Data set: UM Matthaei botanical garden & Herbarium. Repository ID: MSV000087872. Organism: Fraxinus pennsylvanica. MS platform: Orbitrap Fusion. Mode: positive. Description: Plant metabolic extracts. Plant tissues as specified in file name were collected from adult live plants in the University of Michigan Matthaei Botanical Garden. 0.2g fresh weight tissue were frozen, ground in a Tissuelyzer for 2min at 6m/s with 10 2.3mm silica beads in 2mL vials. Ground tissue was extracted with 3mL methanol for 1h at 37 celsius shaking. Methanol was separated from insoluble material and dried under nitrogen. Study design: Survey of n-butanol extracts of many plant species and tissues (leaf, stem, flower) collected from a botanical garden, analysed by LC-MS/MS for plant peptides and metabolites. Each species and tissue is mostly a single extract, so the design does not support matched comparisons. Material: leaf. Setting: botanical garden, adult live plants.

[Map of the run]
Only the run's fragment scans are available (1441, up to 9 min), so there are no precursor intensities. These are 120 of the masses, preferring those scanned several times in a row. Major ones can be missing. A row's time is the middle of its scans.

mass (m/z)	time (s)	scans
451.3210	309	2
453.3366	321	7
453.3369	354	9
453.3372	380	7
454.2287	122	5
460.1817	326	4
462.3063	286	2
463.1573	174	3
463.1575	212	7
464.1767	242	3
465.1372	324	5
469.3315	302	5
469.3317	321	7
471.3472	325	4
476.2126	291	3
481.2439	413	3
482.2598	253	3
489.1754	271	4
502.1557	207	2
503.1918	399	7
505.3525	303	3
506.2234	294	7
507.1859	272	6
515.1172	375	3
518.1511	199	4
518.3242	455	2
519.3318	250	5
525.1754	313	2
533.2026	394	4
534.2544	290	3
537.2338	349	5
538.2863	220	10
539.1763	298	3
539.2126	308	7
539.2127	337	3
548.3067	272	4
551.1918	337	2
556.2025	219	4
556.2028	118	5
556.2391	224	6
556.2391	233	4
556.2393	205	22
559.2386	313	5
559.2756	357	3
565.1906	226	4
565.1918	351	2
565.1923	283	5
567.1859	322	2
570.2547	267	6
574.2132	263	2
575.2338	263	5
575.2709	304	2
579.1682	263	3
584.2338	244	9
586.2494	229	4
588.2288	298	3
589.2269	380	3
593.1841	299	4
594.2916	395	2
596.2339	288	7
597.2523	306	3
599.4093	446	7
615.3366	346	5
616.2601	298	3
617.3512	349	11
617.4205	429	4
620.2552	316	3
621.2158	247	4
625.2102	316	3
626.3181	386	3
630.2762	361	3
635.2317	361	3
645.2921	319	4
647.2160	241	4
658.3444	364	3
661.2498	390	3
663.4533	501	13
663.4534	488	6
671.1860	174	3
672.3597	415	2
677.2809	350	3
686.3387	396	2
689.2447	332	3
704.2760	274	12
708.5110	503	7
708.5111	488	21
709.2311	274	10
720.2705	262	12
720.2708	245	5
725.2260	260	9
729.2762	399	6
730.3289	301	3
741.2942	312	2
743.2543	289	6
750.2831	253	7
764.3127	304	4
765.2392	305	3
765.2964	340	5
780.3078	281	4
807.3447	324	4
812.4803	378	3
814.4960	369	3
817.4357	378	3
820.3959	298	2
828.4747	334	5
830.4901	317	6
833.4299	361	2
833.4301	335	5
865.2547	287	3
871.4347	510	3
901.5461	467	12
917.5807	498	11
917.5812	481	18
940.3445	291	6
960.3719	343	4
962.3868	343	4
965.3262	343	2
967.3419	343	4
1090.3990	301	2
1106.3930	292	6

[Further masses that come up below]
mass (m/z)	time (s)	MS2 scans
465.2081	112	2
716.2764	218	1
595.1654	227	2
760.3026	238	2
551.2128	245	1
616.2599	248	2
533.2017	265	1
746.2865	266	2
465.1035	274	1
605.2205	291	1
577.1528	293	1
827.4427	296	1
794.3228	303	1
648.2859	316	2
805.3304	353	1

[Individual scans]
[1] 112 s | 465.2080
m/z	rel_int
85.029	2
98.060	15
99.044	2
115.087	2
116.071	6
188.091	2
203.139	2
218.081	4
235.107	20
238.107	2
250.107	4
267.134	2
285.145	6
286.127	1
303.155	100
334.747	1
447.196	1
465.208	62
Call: Tentatively COC1=C(NC(CCC(N)=O)COC2OC(CO)C(O)C(O)C2O)CC(O)(CO)CC1=O or a related isomer (C19H32N2O11, [M+H]+).
Chance of each structure for C19H32N2O11 [M+H]+: COC1=C(NC(CCC(N)=O)COC2OC(CO)C(O)C(O)C2O)CC(O)(CO)CC1=O: 0.38; COC1=C(NC(CCC(N)=O)COC2C(CO)OC(O)C(O)C2O)CC(O)(CO)CC1=O: 0.18; COC1=C(NC(CO)CCC(N)=O)CC(CO)(OC2C(CO)OC(O)C(O)C2O)CC1=O: 0.03; none of these: 0.41
Peak assignments: m/z 465.208 precursor; m/z 303.155 C13H23N2O6+; m/z 285.145 C13H21N2O5+; m/z 250.107 C13H16NO4+; m/z 235.107 C12H15N2O3+; m/z 116.071 C5H10NO2+; m/z 98.060 C5H8NO+

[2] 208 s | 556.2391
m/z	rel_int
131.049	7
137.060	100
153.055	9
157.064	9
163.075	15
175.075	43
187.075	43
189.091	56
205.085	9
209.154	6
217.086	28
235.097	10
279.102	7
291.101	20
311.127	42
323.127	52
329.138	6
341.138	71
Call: Level 2: C26H34O12 | [M+NH4]+ | COc1cc(C(O)C2COC(c3ccc(OC4OC(CO)C(O)C(O)C4O)c(OC)c3)C2CO)ccc1O The isomer olivil 4-O-glucopyranoside (COc1cc(CC2(O)COC(c3ccc(OC4OC(CO)C(O)C(O)C4O)c(OC)c3)C2CO)ccc1O) fits about as well.
Peak assignments: m/z 291.101 C19H15O3+; m/z 279.102 C18H15O3+; m/z 217.086 C13H13O3+; m/z 205.085 C12H13O3+; m/z 189.091 C12H13O2+; m/z 187.075 C12H11O2+; m/z 175.075 C11H11O2+; m/z 163.075 C10H11O2+; m/z 157.064 C11H9O+; m/z 153.055 C8H9O3+; m/z 137.060 C8H9O2+

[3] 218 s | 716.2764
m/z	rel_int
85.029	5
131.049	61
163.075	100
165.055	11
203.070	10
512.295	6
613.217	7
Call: Tentatively COc1cc(C2OCC3(O)C(c4ccc(OC5OC(CO)C(O)C(O)C5O)c(OC)c4)OCC23)ccc1OC1OC(CO)C(O)C(O)C1O or a related isomer (C32H42O17, [M+NH4]+). Likely class: Lignan glycosides.
Chance of each structure for C32H42O17 [M+NH4]+: COc1cc(C2OCC3(O)C(c4ccc(OC5OC(CO)C(O)C(O)C5O)c(OC)c4)OCC23)ccc1OC1OC(CO)C(O)C(O)C1O: 0.41; none of these: 0.59
Peak assignments: m/z 203.070 C12H11O3+; m/z 165.055 C9H9O3+; m/z 163.075 C10H11O2+; m/z 131.049 C9H7O+; m/z 85.029 C4H5O2+

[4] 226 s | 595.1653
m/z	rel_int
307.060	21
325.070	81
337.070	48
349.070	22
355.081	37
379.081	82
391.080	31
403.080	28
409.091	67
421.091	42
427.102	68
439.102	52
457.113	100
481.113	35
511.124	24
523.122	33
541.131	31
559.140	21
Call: C27H30O15, seen as [M+H]+. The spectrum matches Vicenin 2, O=c1cc(-c2ccc(O)cc2)oc2c(C3OC(CO)C(O)C(O)C3O)c(O)c(C3OC(CO)C(O)C(O)C3O)c(O)c12 (MSI level 2). Belongs to Phenylpropanoids and polyketides / Flavonoids.
Peak assignments: m/z 541.131 C27H25O12+ (3 H2O lost); m/z 523.122 C27H23O11+; m/z 511.124 C26H23O11+; m/z 481.113 C25H21O10+; m/z 457.113 C23H21O10+; m/z 427.102 C22H19O9+; m/z 355.081 C19H15O7+; m/z 337.070 C19H13O6+; m/z 325.070 C18H13O6+; m/z 307.060 C18H11O5+

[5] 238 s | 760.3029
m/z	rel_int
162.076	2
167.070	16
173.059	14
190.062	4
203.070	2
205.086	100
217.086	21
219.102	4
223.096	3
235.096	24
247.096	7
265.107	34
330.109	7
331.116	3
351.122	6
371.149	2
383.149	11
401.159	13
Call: [M+NH4]+ of Eleutheroside E (C34H46O18); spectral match. COc1cc(C2OCC3C(c4cc(OC)c(OC5OC(CO)C(O)C(O)C5O)c(OC)c4)OCC23)cc(OC)c1OC1OC(CO)C(O)C(O)C1O Regioisomers cannot be ruled out by MS2. (Lignans, neolignans and related compounds > Lignan glycosides).
Peak assignments: m/z 401.159 C22H25O7+; m/z 383.149 C22H23O6+; m/z 371.149 C21H23O6+; m/z 351.122 C21H19O5+; m/z 331.116 C18H19O6+; m/z 265.107 C14H17O5+; m/z 247.096 C14H15O4+; m/z 235.096 C13H15O4+; m/z 219.102 C13H15O3+; m/z 217.086 C13H13O3+; m/z 205.086 C12H13O3+; m/z 203.070 C12H11O3+; m/z 173.059 C11H9O2+; m/z 167.070 C9H11O3+

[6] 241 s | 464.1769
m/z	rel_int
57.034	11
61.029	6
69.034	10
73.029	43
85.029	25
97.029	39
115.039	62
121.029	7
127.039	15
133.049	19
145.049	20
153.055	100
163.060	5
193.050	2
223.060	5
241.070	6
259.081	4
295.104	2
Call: Putatively Gaultherin (C19H26O12, [M+NH4]+): COC(=O)c1ccccc1OC1OC(COC2OCC(O)C(O)C2O)C(O)C(O)C1O No standard was run, so an isomer is possible. Compound class: Organooxygen compounds.
Peak assignments: m/z 259.081 C11H15O7+; m/z 241.070 C11H13O6+; m/z 223.060 C11H11O5+; m/z 193.050 C10H9O4+; m/z 163.060 C6H11O5+; m/z 153.055 C8H9O3+; m/z 145.049 C6H9O4+; m/z 133.049 C5H9O4+; m/z 127.039 C6H7O3+; m/z 121.029 C7H5O2+; m/z 115.039 C5H7O3+; m/z 97.029 C5H5O2+; m/z 85.029 C4H5O2+; m/z 73.029 C3H5O2+; m/z 69.034 C4H5O+; m/z 61.029 C2H5O2+; m/z 57.034 C3H5O+

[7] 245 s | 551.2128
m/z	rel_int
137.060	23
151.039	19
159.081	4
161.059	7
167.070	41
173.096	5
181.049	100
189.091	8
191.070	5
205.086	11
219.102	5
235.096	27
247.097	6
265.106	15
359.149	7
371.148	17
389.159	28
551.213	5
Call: Tentatively Isoeucommin A, COc1cc(C2OCC3C(c4cc(OC)c(O)c(OC)c4)OCC23)ccc1OC1OC(CO)C(O)C(O)C1O or a related isomer (C27H34O12, [M+H]+).
Chance of each structure for C27H34O12 [M+H]+: Isoeucommin A, COc1cc(C2OCC3C(c4cc(OC)c(O)c(OC)c4)OCC23)ccc1OC1OC(CO)C(O)C(O)C1O: 0.23; Eucommin A, COc1cc(C2OCC3C(c4cc(OC)c(OC5OC(CO)C(O)C(O)C5O)c(OC)c4)OCC23)ccc1O: 0.06; none of these: 0.71
Peak assignments: m/z 551.213 precursor; m/z 389.159 C21H25O7+; m/z 371.148 C21H23O6+; m/z 359.149 C20H23O6+; m/z 265.106 C14H17O5+; m/z 247.097 C14H15O4+; m/z 235.096 C13H15O4+; m/z 219.102 C13H15O3+; m/z 205.086 C12H13O3+; m/z 191.070 C11H11O3+; m/z 189.091 C12H13O2+; m/z 181.049 C9H9O4+; m/z 173.096 C12H13O+; m/z 167.070 C9H11O3+; m/z 161.059 C10H9O2+; m/z 159.081 C11H11O+; m/z 151.039 C8H7O3+; m/z 137.060 C8H9O2+

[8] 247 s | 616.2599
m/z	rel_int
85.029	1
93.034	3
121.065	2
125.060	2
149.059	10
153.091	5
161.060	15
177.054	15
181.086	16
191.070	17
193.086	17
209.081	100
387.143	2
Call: Tentatively COc1cc(C=CCO)cc(OC)c1OC(CO)C(O)c1cc(OC)c(OC2OC(CO)C(O)C(O)C2O)c(OC)c1 or a related isomer (C28H38O14, [M+NH4]+). Likely class: Lignan glycosides.
Chance of each structure for C28H38O14 [M+NH4]+: COc1cc(C=CCO)cc(OC)c1OC(CO)C(O)c1cc(OC)c(OC2OC(CO)C(O)C(O)C2O)c(OC)c1: 0.11; COc1cc(C(O)C(COC2OC(CO)C(O)C(O)C2O)Oc2c(OC)cc(C=CCO)cc2OC)cc(OC)c1O: 0.09; COc1cc(C(O)C(CO)Oc2c(OC)cc(C=CCOC3OC(CO)C(O)C(O)C3O)cc2OC)cc(OC)c1O: 0.04; COc1cc(C(O)C(COC2C(O)OC(CO)C(O)C2O)Oc2c(OC)cc(C=CCO)cc2OC)cc(OC)c1O: 0.03; none of these: 0.73
Peak assignments: m/z 209.081 C11H13O4+; m/z 193.086 C11H13O3+; m/z 191.070 C11H11O3+; m/z 181.086 C10H13O3+; m/z 177.054 C10H9O3+; m/z 161.060 C10H9O2+; m/z 153.091 C9H13O2+; m/z 149.059 C9H9O2+

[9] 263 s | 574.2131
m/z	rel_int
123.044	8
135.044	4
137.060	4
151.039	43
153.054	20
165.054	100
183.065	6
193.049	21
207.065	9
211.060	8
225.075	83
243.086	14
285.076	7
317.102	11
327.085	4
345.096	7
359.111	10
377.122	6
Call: Tentatively CC=C1C(OC2OC(CO)C(O)C(O)C2O)OC=C(C(=O)OC)C1CC(=O)OCC(O)c1ccc(O)c(O)c1 or a related isomer (C25H32O14, [M+NH4]+). Likely class: Prenol lipids.
Chance of each structure for C25H32O14 [M+NH4]+: CC=C1C(OC2OC(CO)C(O)C(O)C2O)OC=C(C(=O)OC)C1CC(=O)OCC(O)c1ccc(O)c(O)c1: 0.33; none of these: 0.67
Peak assignments: m/z 377.122 C19H21O8+; m/z 317.102 C17H17O6+; m/z 285.076 C16H13O5+; m/z 243.086 C11H15O6+; m/z 225.075 C11H13O5+; m/z 211.060 C10H11O5+; m/z 207.065 C11H11O4+; m/z 193.049 C10H9O4+; m/z 183.065 C9H11O4+; m/z 165.054 C9H9O3+; m/z 153.054 C8H9O3+; m/z 151.039 C8H7O3+; m/z 123.044 C7H7O2+

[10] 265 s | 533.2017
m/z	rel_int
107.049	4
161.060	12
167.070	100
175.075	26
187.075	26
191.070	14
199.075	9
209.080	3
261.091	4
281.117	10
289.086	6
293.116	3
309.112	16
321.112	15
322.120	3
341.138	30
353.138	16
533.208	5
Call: Tentatively COc1cc(C2Oc3c(OC)cc(C=CCO)cc3C2COC2OC(CO)C(O)C(O)C2O)cc(OC)c1O or a related isomer (C27H34O12, [M+H-H2O]+).
Peak assignments: m/z 353.138 C21H21O5+; m/z 341.138 C20H21O5+; m/z 321.112 C20H17O4+; m/z 309.112 C19H17O4+; m/z 289.086 C19H13O3+; m/z 281.117 C18H17O3+; m/z 199.075 C13H11O2+; m/z 191.070 C11H11O3+; m/z 187.075 C12H11O2+; m/z 175.075 C11H11O2+; m/z 167.070 C9H11O3+; m/z 161.060 C10H9O2+; m/z 107.049 C7H7O+

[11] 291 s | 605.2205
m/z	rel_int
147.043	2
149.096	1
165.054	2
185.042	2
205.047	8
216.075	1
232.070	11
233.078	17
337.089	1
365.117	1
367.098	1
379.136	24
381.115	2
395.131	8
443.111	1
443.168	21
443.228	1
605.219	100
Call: Tentatively COc1cc(C=CCO)cc(OC)c1OC(C)C(O)c1cc(OC)c(OC2OC(CO)C(O)C(O)C2O)c(OC)c1 or a related isomer (C28H38O13, [M+Na]+).
Chance of each structure for C28H38O13 [M+Na]+: COc1cc(C=CCO)cc(OC)c1OC(C)C(O)c1cc(OC)c(OC2OC(CO)C(O)C(O)C2O)c(OC)c1: 0.21; none of these: 0.79
Peak assignments: m/z 605.219 precursor; m/z 443.228 C22H35O9+; m/z 443.168 C22H28NaO8+; m/z 395.131 C17H24NaO9+; m/z 381.115 C16H22NaO9+; m/z 379.136 C17H24NaO8+; m/z 337.089 C14H18NaO8+; m/z 233.078 C11H14NaO4+; m/z 232.070 C11H13NaO4+•; m/z 205.047 C9H10NaO4+; m/z 185.042 C6H10NaO5+; m/z 165.054 C9H9O3+; m/z 149.096 C10H13O+; m/z 147.043 C9H7O2+

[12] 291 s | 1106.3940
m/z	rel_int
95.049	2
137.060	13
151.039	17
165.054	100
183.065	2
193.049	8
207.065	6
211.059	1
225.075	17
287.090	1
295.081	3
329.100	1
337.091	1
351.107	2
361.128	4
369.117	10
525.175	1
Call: Tentatively CC=C1C(OC2OC(CO)C(O)C(O)C2O)OC=C(C(=O)OC)C1CC(=O)OCCc1ccc(OOC2OC(COC(=O)CC3C(C(=O)OC)=COC(OC4OC(CO)C(O)C(O)C4O)C3=CC)C(O)C(O)C2O)cc1 or a related isomer (C48H64O28, [M+NH4]+). Likely class: Saccharolipids.
Chance of each structure for C48H64O28 [M+NH4]+: CC=C1C(OC2OC(CO)C(O)C(O)C2O)OC=C(C(=O)OC)C1CC(=O)OCCc1ccc(OOC2OC(COC(=O)CC3C(C(=O)OC)=COC(OC4OC(CO)C(O)C(O)C4O)C3=CC)C(O)C(O)C2O)cc1: 0.30; none of these: 0.70
Peak assignments: m/z 369.117 C17H21O9+; m/z 361.128 C19H21O7+; m/z 225.075 C11H13O5+; m/z 207.065 C11H11O4+; m/z 193.049 C10H9O4+; m/z 165.054 C9H9O3+; m/z 151.039 C8H7O3+; m/z 137.060 C8H9O2+

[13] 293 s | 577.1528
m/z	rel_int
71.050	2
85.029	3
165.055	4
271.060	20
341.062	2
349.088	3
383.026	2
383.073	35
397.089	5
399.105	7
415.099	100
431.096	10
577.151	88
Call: Tentatively COC(=O)C1=COC(OC2OC(CO)C(O)C(O)C2O)C(=CC(=O)OCCc2ccc(O)cc2)C1CC(=O)O or a related isomer (C25H30O14, [M+Na]+). Likely class: Prenol lipids.
Peak assignments: m/z 577.151 precursor; m/z 415.099 C19H20NaO9+; m/z 399.105 C19H20NaO8+; m/z 397.089 C19H18NaO8+; m/z 383.073 C18H16NaO8+; m/z 271.060 C15H11O5+; m/z 165.055 C9H9O3+

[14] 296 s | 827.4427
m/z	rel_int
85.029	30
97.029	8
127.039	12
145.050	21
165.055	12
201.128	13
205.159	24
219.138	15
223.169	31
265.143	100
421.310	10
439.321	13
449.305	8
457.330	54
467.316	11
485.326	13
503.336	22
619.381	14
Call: Likely CC1CCC2(C(=O)OC3OC(COC4OC(CO)C(O)C(O)C4O)C(O)C(O)C3O)CCC3(C)C(=CCC4C5(C)CCC(O)C(C)(C(=O)O)C5CCC43C)C2C1(C)O or a close isomer (C42H66O16, [M+H]+).
Chance of each structure for C42H66O16 [M+H]+: CC1CCC2(C(=O)OC3OC(COC4OC(CO)C(O)C(O)C4O)C(O)C(O)C3O)CCC3(C)C(=CCC4C5(C)CCC(O)C(C)(C(=O)O)C5CCC43C)C2C1(C)O: 0.22; none of these: 0.78
Peak assignments: m/z 619.381 C35H55O9+; m/z 503.336 C30H47O6+; m/z 485.326 C30H45O5+; m/z 467.316 C30H43O4+; m/z 457.330 C29H45O4+; m/z 449.305 C30H41O3+; m/z 439.321 C29H43O3+; m/z 421.310 C29H41O2+; m/z 265.143 C15H21O4+; m/z 223.169 C14H23O2+; m/z 219.138 C14H19O2+; m/z 205.159 C14H21O+; m/z 201.128 C14H17O+; m/z 165.055 C9H9O3+; m/z 145.050 C6H9O4+; m/z 127.039 C6H7O3+; m/z 97.029 C5H5O2+; m/z 85.029 C4H5O2+

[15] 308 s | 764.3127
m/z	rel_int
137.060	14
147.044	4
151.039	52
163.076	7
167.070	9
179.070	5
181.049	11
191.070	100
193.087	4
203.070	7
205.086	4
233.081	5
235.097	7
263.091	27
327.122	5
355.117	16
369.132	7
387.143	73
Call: Tentatively COc1cc(C2OC(c3cc(OC)c(OC(CO)C(O)c4ccc(OC5OC(CO)C(O)C(O)C5O)c(OC)c4)c(OC)c3)C3COCC23)ccc1O or a related isomer (C37H46O16, [M+NH4]+). Likely class: Lignan glycosides.
Peak assignments: m/z 387.143 C21H23O7+; m/z 369.132 C21H21O6+; m/z 355.117 C20H19O6+; m/z 327.122 C19H19O5+; m/z 263.091 C14H15O5+; m/z 235.097 C13H15O4+; m/z 233.081 C13H13O4+; m/z 203.070 C12H11O3+; m/z 191.070 C11H11O3+; m/z 181.049 C9H9O4+; m/z 179.070 C10H11O3+; m/z 167.070 C9H11O3+; m/z 163.076 C10H11O2+; m/z 151.039 C8H7O3+; m/z 137.060 C8H9O2+

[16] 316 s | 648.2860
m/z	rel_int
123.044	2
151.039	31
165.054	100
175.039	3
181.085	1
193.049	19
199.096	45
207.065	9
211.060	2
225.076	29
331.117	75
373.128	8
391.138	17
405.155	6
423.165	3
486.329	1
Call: Tentatively CC=C1C(OC2OC(CO)C(O)C(O)C2O)OC=C(C(=O)OC)C1CC(=O)OCC(C(=O)OC)C1CCC(C)C1C(=O)OC or a related isomer (C29H42O15, [M+NH4]+). Likely class: Prenol lipids.
Chance of each structure for C29H42O15 [M+NH4]+: CC=C1C(OC2OC(CO)C(O)C(O)C2O)OC=C(C(=O)OC)C1CC(=O)OCC(C(=O)OC)C1CCC(C)C1C(=O)OC: 0.38; C=CC1C(OC2OC(CO)C(O)C(O)C2O)OC=C(C(=O)OC)C1CC(=O)OC1CC2C(COC(O)C2C(=O)OCC)C1C (in silico): 0.03; none of these: 0.59
Peak assignments: m/z 331.117 C18H19O6+; m/z 225.076 C11H13O5+; m/z 207.065 C11H11O4+; m/z 199.096 C10H15O4+; m/z 193.049 C10H9O4+; m/z 165.054 C9H9O3+; m/z 151.039 C8H7O3+

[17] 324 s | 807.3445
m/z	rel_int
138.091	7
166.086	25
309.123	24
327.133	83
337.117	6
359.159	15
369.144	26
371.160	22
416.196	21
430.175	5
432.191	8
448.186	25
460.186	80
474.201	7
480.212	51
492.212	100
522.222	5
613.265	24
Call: Tentatively C=CC1=C(C)C(Cc2[nH]c(C3c4[nH]c(Cc5[nH]c(C=O)c(C)c5CCOC5OC(CO)C(O)C(O)C5O)c(C)c4C(=O)C3C(=O)OC)c(CCC(=O)O)c2C)NC1=O or a related isomer (C41H50N4O13, [M+H]+). Likely class: Tetrapyrroles and derivatives.
Peak assignments: m/z 522.222 C28H32N3O7+; m/z 492.212 C27H30N3O6+; m/z 480.212 C26H30N3O6+; m/z 474.201 C27H28N3O5+; m/z 460.186 C26H26N3O5+; m/z 448.186 C25H26N3O5+; m/z 432.191 C25H26N3O4+; m/z 430.175 C25H24N3O4+; m/z 416.196 C25H26N3O3+; m/z 371.160 C20H23N2O5+; m/z 369.144 C20H21N2O5+; m/z 359.159 C19H23N2O5+; m/z 337.117 C19H17N2O4+; m/z 327.133 C18H19N2O4+; m/z 309.123 C18H17N2O3+; m/z 166.086 C9H12NO2+; m/z 138.091 C8H12NO+

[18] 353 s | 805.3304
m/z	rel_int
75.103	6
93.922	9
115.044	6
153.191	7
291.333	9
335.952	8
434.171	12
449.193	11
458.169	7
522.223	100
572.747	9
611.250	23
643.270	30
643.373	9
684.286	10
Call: Likely Ep-PxB-5, C=CC1=C(C)C(=Cc2[nH]c(C3c4[nH]c(Cc5[nH]c(C=O)c(C)c5CCOC5OC(CO)C(O)C(O)C5O)c(C)c4C(=O)C3C(=O)OC)c(CCC(=O)O)c2C)NC1=O or a close isomer (C41H48N4O13, [M+H]+). This scan alone may not settle the call.
Peak assignments: m/z 684.286 C35H44N2O12+•; m/z 522.223 C28H32N3O7+; m/z 449.193 C22H29N2O8+; m/z 434.171 C24H24N3O5+

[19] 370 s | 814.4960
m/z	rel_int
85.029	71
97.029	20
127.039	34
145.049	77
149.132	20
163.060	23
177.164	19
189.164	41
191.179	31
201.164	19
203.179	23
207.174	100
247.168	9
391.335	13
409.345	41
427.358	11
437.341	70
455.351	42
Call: Tentatively Caryocaroside II-1, CC1(C)CCC2(C(=O)O)CCC3(C)C(=CCC4C5(C)CCC(OC6OC(CO)C(O)C(OC7OC(CO)C(O)C(O)C7O)C6O)C(C)(CO)C5CCC43C)C2C1 or a related isomer (C42H68O14, [M+NH4]+). Likely class: Prenol lipids.
Peak assignments: m/z 455.351 C30H47O3+; m/z 437.341 C30H45O2+; m/z 427.358 C29H47O2+; m/z 409.345 C29H45O+; m/z 391.335 C29H43+; m/z 247.168 C16H23O2+; m/z 207.174 C14H23O+; m/z 203.179 C15H23+; m/z 201.164 C15H21+; m/z 191.179 C14H23+; m/z 189.164 C14H21+; m/z 177.164 C13H21+; m/z 163.060 C6H11O5+; m/z 149.132 C11H17+; m/z 145.049 C6H9O4+; m/z 127.039 C6H7O3+; m/z 97.029 C5H5O2+; m/z 85.029 C4H5O2+

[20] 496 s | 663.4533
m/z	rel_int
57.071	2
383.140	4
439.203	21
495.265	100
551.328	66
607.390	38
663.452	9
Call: Tris(2,4-di-tert-butylphenyl)phosphate, C42H63O4P, [M+H]+, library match (level 2). SMILES CC(C)(C)c1ccc(OP(=O)(Oc2ccc(C(C)(C)C)cc2C(C)(C)C)Oc2ccc(C(C)(C)C)cc2C(C)(C)C)c(C(C)(C)C)c1.
Peak assignments: m/z 663.452 precursor; m/z 607.390 C38H56O4P+ (C4H8 lost); m/z 551.328 C34H48O4P+; m/z 495.265 C30H40O4P+; m/z 439.203 C26H32O4P+; m/z 383.140 C22H24O4P+

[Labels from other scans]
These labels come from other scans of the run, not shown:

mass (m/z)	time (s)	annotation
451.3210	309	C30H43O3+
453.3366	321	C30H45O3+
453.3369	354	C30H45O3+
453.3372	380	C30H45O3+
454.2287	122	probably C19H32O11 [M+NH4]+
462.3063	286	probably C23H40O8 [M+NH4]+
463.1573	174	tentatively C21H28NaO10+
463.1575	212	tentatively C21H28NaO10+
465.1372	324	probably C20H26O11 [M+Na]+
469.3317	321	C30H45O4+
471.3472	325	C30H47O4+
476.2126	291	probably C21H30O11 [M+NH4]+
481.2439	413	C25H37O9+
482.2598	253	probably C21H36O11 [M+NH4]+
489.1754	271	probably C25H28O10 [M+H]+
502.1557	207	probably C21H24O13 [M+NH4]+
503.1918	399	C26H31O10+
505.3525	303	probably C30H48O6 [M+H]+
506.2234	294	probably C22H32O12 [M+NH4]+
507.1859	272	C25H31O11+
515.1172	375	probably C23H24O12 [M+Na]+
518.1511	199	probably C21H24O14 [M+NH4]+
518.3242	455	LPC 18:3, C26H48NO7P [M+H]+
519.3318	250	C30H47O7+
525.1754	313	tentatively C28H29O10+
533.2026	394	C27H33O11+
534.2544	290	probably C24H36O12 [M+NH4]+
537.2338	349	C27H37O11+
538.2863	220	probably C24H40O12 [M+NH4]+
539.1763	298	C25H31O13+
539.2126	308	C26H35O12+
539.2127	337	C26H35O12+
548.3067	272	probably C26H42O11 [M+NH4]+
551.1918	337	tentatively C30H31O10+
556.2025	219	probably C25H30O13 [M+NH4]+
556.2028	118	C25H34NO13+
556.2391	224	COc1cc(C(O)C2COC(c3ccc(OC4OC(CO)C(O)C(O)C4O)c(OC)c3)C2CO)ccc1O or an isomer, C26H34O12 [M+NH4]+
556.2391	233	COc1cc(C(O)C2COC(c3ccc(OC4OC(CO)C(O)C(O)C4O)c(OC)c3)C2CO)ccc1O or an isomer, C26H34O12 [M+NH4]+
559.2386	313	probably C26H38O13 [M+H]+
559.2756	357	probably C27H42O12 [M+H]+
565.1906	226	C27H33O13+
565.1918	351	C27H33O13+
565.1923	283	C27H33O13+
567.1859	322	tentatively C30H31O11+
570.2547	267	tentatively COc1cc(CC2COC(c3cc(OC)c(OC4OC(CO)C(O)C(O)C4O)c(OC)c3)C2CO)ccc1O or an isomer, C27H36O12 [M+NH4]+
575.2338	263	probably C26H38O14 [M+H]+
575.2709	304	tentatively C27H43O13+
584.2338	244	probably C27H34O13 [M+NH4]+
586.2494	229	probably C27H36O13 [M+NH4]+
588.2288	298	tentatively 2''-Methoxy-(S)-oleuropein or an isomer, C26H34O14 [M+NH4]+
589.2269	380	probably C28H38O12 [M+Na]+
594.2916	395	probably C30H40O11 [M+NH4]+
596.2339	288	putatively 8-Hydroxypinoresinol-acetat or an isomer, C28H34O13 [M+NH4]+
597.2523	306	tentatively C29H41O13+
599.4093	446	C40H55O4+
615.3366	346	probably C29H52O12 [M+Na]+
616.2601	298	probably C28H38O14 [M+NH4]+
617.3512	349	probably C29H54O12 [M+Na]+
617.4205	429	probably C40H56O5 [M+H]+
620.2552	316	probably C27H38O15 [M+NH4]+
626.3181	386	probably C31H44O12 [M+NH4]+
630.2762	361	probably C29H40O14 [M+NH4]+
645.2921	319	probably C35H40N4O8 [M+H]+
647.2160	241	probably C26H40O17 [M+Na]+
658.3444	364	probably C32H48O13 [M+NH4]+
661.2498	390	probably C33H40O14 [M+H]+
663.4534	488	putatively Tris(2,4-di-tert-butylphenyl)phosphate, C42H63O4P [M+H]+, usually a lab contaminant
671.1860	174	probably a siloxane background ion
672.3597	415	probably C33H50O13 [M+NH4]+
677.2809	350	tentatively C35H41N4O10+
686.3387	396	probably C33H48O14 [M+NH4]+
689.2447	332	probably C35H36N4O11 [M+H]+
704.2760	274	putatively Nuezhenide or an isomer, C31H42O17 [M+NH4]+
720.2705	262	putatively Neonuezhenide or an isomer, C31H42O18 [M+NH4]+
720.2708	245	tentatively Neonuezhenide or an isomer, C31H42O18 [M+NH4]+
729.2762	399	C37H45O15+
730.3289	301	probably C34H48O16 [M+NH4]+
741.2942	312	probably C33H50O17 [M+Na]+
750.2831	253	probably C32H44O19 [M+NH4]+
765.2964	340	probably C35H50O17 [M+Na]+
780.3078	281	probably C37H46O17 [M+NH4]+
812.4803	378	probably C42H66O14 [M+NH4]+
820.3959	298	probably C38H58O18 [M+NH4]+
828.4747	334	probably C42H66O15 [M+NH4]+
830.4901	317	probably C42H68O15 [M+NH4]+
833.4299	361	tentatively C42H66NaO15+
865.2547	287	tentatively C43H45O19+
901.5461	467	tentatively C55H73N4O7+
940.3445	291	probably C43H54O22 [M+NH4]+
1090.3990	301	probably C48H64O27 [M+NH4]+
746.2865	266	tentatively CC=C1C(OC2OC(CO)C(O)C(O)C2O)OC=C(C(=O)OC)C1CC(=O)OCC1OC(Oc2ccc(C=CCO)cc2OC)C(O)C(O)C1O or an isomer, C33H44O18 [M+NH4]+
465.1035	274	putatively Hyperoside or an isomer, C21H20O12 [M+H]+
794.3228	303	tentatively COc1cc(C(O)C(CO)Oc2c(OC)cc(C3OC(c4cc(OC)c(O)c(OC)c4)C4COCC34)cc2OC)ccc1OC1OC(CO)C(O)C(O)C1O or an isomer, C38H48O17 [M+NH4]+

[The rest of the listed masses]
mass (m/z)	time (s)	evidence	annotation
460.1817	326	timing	probably [M+NH4]+ of the molecule that gives 465.1372 (C20H26O11)
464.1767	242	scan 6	putatively Gaultherin or an isomer, C19H26O12 [M+NH4]+
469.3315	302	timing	probably [M+H-2H2O]+ of the molecule that gives 505.3525 (C30H48O6)
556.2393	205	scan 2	putatively COc1cc(C(O)C2COC(c3ccc(OC4OC(CO)C(O)C(O)C4O)c(OC)c3)C2CO)ccc1O or an isomer, C26H34O12 [M+NH4]+
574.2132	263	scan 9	tentatively CC=C1C(OC2OC(CO)C(O)C(O)C2O)OC=C(C(=O)OC)C1CC(=O)OCC(O)c1ccc(O)c(O)c1 or an isomer, C25H32O14 [M+NH4]+
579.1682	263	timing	probably [M+Na]+ of the molecule that gives 574.2132 (C25H32O14)
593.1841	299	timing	probably [M+Na]+ of the molecule that gives 588.2288 (tentatively 2''-Methoxy-(S)-oleuropein or an isomer)
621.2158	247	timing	probably [M+Na]+ of the molecule that gives 616.2599 (C28H38O14)
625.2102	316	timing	probably [M+Na]+ of the molecule that gives 620.2552 (C27H38O15)
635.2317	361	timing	probably [M+Na]+ of the molecule that gives 630.2762 (C29H40O14)
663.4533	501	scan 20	putatively Tris(2,4-di-tert-butylphenyl)phosphate, C42H63O4P [M+H]+, usually a lab contaminant
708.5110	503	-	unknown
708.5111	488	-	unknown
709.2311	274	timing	probably [M+Na]+ of the molecule that gives 704.2760 (putatively Nuezhenide or an isomer)
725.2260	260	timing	probably [M+Na]+ of the molecule that gives 720.2705 (putatively Neonuezhenide or an isomer)
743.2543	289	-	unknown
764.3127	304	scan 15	tentatively COc1cc(C2OC(c3cc(OC)c(OC(CO)C(O)c4ccc(OC5OC(CO)C(O)C(O)C5O)c(OC)c4)c(OC)c3)C3COCC23)ccc1O or an isomer, C37H46O16 [M+NH4]+
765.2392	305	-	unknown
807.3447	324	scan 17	tentatively C=CC1=C(C)C(Cc2[nH]c(C3c4[nH]c(Cc5[nH]c(C=O)c(C)c5CCOC5OC(CO)C(O)C(O)C5O)c(C)c4C(=O)C3C(=O)OC)c(CCC(=O)O)c2C)NC1=O or an isomer, C41H50N4O13 [M+H]+
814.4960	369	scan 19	tentatively Caryocaroside II-1 or an isomer, C42H68O14 [M+NH4]+
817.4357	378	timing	probably [M+Na]+ of the molecule that gives 812.4803 (C42H66O14)
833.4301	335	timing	probably [M+Na]+ of the molecule that gives 828.4747 (C42H66O15)
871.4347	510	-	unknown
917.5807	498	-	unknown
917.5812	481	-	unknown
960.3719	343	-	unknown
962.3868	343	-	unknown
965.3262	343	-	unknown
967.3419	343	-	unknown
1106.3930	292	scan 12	tentatively CC=C1C(OC2OC(CO)C(O)C(O)C2O)OC=C(C(=O)OC)C1CC(=O)OCCc1ccc(OOC2OC(COC(=O)CC3C(C(=O)OC)=COC(OC4OC(CO)C(O)C(O)C4O)C3=CC)C(O)C(O)C2O)cc1 or an isomer, C48H64O28 [M+NH4]+
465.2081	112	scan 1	tentatively COC1=C(NC(CCC(N)=O)COC2OC(CO)C(O)C(O)C2O)CC(O)(CO)CC1=O or an isomer, C19H32N2O11 [M+H]+
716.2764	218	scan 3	tentatively COc1cc(C2OCC3(O)C(c4ccc(OC5OC(CO)C(O)C(O)C5O)c(OC)c4)OCC23)ccc1OC1OC(CO)C(O)C(O)C1O or an isomer, C32H42O17 [M+NH4]+
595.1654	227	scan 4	putatively Vicenin 2, C27H30O15 [M+H]+
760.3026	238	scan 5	putatively Eleutheroside E or an isomer, C34H46O18 [M+NH4]+
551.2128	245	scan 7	tentatively Isoeucommin A or an isomer, C27H34O12 [M+H]+
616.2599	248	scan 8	tentatively COc1cc(C=CCO)cc(OC)c1OC(CO)C(O)c1cc(OC)c(OC2OC(CO)C(O)C(O)C2O)c(OC)c1 or an isomer, C28H38O14 [M+NH4]+
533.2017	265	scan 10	tentatively COc1cc(C2Oc3c(OC)cc(C=CCO)cc3C2COC2OC(CO)C(O)C(O)C2O)cc(OC)c1O or an isomer, C27H34O12 [M+H-H2O]+
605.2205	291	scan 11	tentatively COc1cc(C=CCO)cc(OC)c1OC(C)C(O)c1cc(OC)c(OC2OC(CO)C(O)C(O)C2O)c(OC)c1 or an isomer, C28H38O13 [M+Na]+
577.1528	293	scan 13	tentatively COC(=O)C1=COC(OC2OC(CO)C(O)C(O)C2O)C(=CC(=O)OCCc2ccc(O)cc2)C1CC(=O)O or an isomer, C25H30O14 [M+Na]+
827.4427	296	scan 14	likely CC1CCC2(C(=O)OC3OC(COC4OC(CO)C(O)C(O)C4O)C(O)C(O)C3O)CCC3(C)C(=CCC4C5(C)CCC(O)C(C)(C(=O)O)C5CCC43C)C2C1(C)O or an isomer, C42H66O16 [M+H]+
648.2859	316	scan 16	tentatively CC=C1C(OC2OC(CO)C(O)C(O)C2O)OC=C(C(=O)OC)C1CC(=O)OCC(C(=O)OC)C1CCC(C)C1C(=O)OC or an isomer, C29H42O15 [M+NH4]+
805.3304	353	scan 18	likely Ep-PxB-5 or an isomer, C41H48N4O13 [M+H]+

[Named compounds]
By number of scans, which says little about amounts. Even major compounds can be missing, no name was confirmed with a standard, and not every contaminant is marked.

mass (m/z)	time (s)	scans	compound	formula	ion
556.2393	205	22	putatively COc1cc(C(O)C2COC(c3ccc(OC4OC(CO)C(O)C(O)C4O)c(OC)c3)C2CO)ccc1O or an isomer	C26H34O12	[M+NH4]+
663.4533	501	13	putatively Tris(2,4-di-tert-butylphenyl)phosphate, usually a lab contaminant	C42H63O4P	[M+H]+
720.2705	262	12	putatively Neonuezhenide or an isomer	C31H42O18	[M+NH4]+
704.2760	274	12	putatively Nuezhenide or an isomer	C31H42O17	[M+NH4]+
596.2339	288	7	putatively 8-Hydroxypinoresinol-acetat or an isomer	C28H34O13	[M+NH4]+
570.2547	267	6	tentatively COc1cc(CC2COC(c3cc(OC)c(OC4OC(CO)C(O)C(O)C4O)c(OC)c3)C2CO)ccc1O or an isomer	C27H36O12	[M+NH4]+
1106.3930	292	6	tentatively CC=C1C(OC2OC(CO)C(O)C(O)C2O)OC=C(C(=O)OC)C1CC(=O)OCCc1ccc(OOC2OC(COC(=O)CC3C(C(=O)OC)=COC(OC4OC(CO)C(O)C(O)C4O)C3=CC)C(O)C(O)C2O)cc1 or an isomer	C48H64O28	[M+NH4]+
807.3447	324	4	tentatively C=CC1=C(C)C(Cc2[nH]c(C3c4[nH]c(Cc5[nH]c(C=O)c(C)c5CCOC5OC(CO)C(O)C(O)C5O)c(C)c4C(=O)C3C(=O)OC)c(CCC(=O)O)c2C)NC1=O or an isomer	C41H50N4O13	[M+H]+
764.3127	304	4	tentatively COc1cc(C2OC(c3cc(OC)c(OC(CO)C(O)c4ccc(OC5OC(CO)C(O)C(O)C5O)c(OC)c4)c(OC)c3)C3COCC23)ccc1O or an isomer	C37H46O16	[M+NH4]+
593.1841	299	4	tentatively 2''-Methoxy-(S)-oleuropein or an isomer	C26H34O14	probably [M+Na]+
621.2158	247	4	tentatively COc1cc(C=CCO)cc(OC)c1OC(CO)C(O)c1cc(OC)c(OC2OC(CO)C(O)C(O)C2O)c(OC)c1 or an isomer	C28H38O14	probably [M+Na]+
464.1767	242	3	putatively Gaultherin or an isomer	C19H26O12	[M+NH4]+
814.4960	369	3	tentatively Caryocaroside II-1 or an isomer	C42H68O14	[M+NH4]+
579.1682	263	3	tentatively CC=C1C(OC2OC(CO)C(O)C(O)C2O)OC=C(C(=O)OC)C1CC(=O)OCC(O)c1ccc(O)c(O)c1 or an isomer	C25H32O14	probably [M+Na]+
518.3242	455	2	LPC 18:3	C26H48NO7P	[M+H]+
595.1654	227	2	putatively Vicenin 2	C27H30O15	[M+H]+
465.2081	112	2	tentatively COC1=C(NC(CCC(N)=O)COC2OC(CO)C(O)C(O)C2O)CC(O)(CO)CC1=O or an isomer	C19H32N2O11	[M+H]+
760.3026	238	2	putatively Eleutheroside E or an isomer	C34H46O18	[M+NH4]+
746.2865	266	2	tentatively CC=C1C(OC2OC(CO)C(O)C(O)C2O)OC=C(C(=O)OC)C1CC(=O)OCC1OC(Oc2ccc(C=CCO)cc2OC)C(O)C(O)C1O or an isomer	C33H44O18	[M+NH4]+
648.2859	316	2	tentatively CC=C1C(OC2OC(CO)C(O)C(O)C2O)OC=C(C(=O)OC)C1CC(=O)OCC(C(=O)OC)C1CCC(C)C1C(=O)OC or an isomer	C29H42O15	[M+NH4]+
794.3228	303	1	tentatively COc1cc(C(O)C(CO)Oc2c(OC)cc(C3OC(c4cc(OC)c(O)c(OC)c4)C4COCC34)cc2OC)ccc1OC1OC(CO)C(O)C(O)C1O or an isomer	C38H48O17	[M+NH4]+
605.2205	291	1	tentatively COc1cc(C=CCO)cc(OC)c1OC(C)C(O)c1cc(OC)c(OC2OC(CO)C(O)C(O)C2O)c(OC)c1 or an isomer	C28H38O13	[M+Na]+
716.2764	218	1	tentatively COc1cc(C2OCC3(O)C(c4ccc(OC5OC(CO)C(O)C(O)C5O)c(OC)c4)OCC23)ccc1OC1OC(CO)C(O)C(O)C1O or an isomer	C32H42O17	[M+NH4]+
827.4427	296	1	likely CC1CCC2(C(=O)OC3OC(COC4OC(CO)C(O)C(O)C4O)C(O)C(O)C3O)CCC3(C)C(=CCC4C5(C)CCC(O)C(C)(C(=O)O)C5CCC43C)C2C1(C)O or an isomer	C42H66O16	[M+H]+
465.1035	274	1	putatively Hyperoside or an isomer	C21H20O12	[M+H]+
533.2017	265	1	tentatively COc1cc(C2Oc3c(OC)cc(C=CCO)cc3C2COC2OC(CO)C(O)C(O)C2O)cc(OC)c1O or an isomer	C27H34O12	[M+H-H2O]+
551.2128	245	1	tentatively Isoeucommin A or an isomer	C27H34O12	[M+H]+
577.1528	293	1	tentatively COC(=O)C1=COC(OC2OC(CO)C(O)C(O)C2O)C(=CC(=O)OCCc2ccc(O)cc2)C1CC(=O)O or an isomer	C25H30O14	[M+Na]+
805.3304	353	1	likely Ep-PxB-5 or an isomer	C41H48N4O13	[M+H]+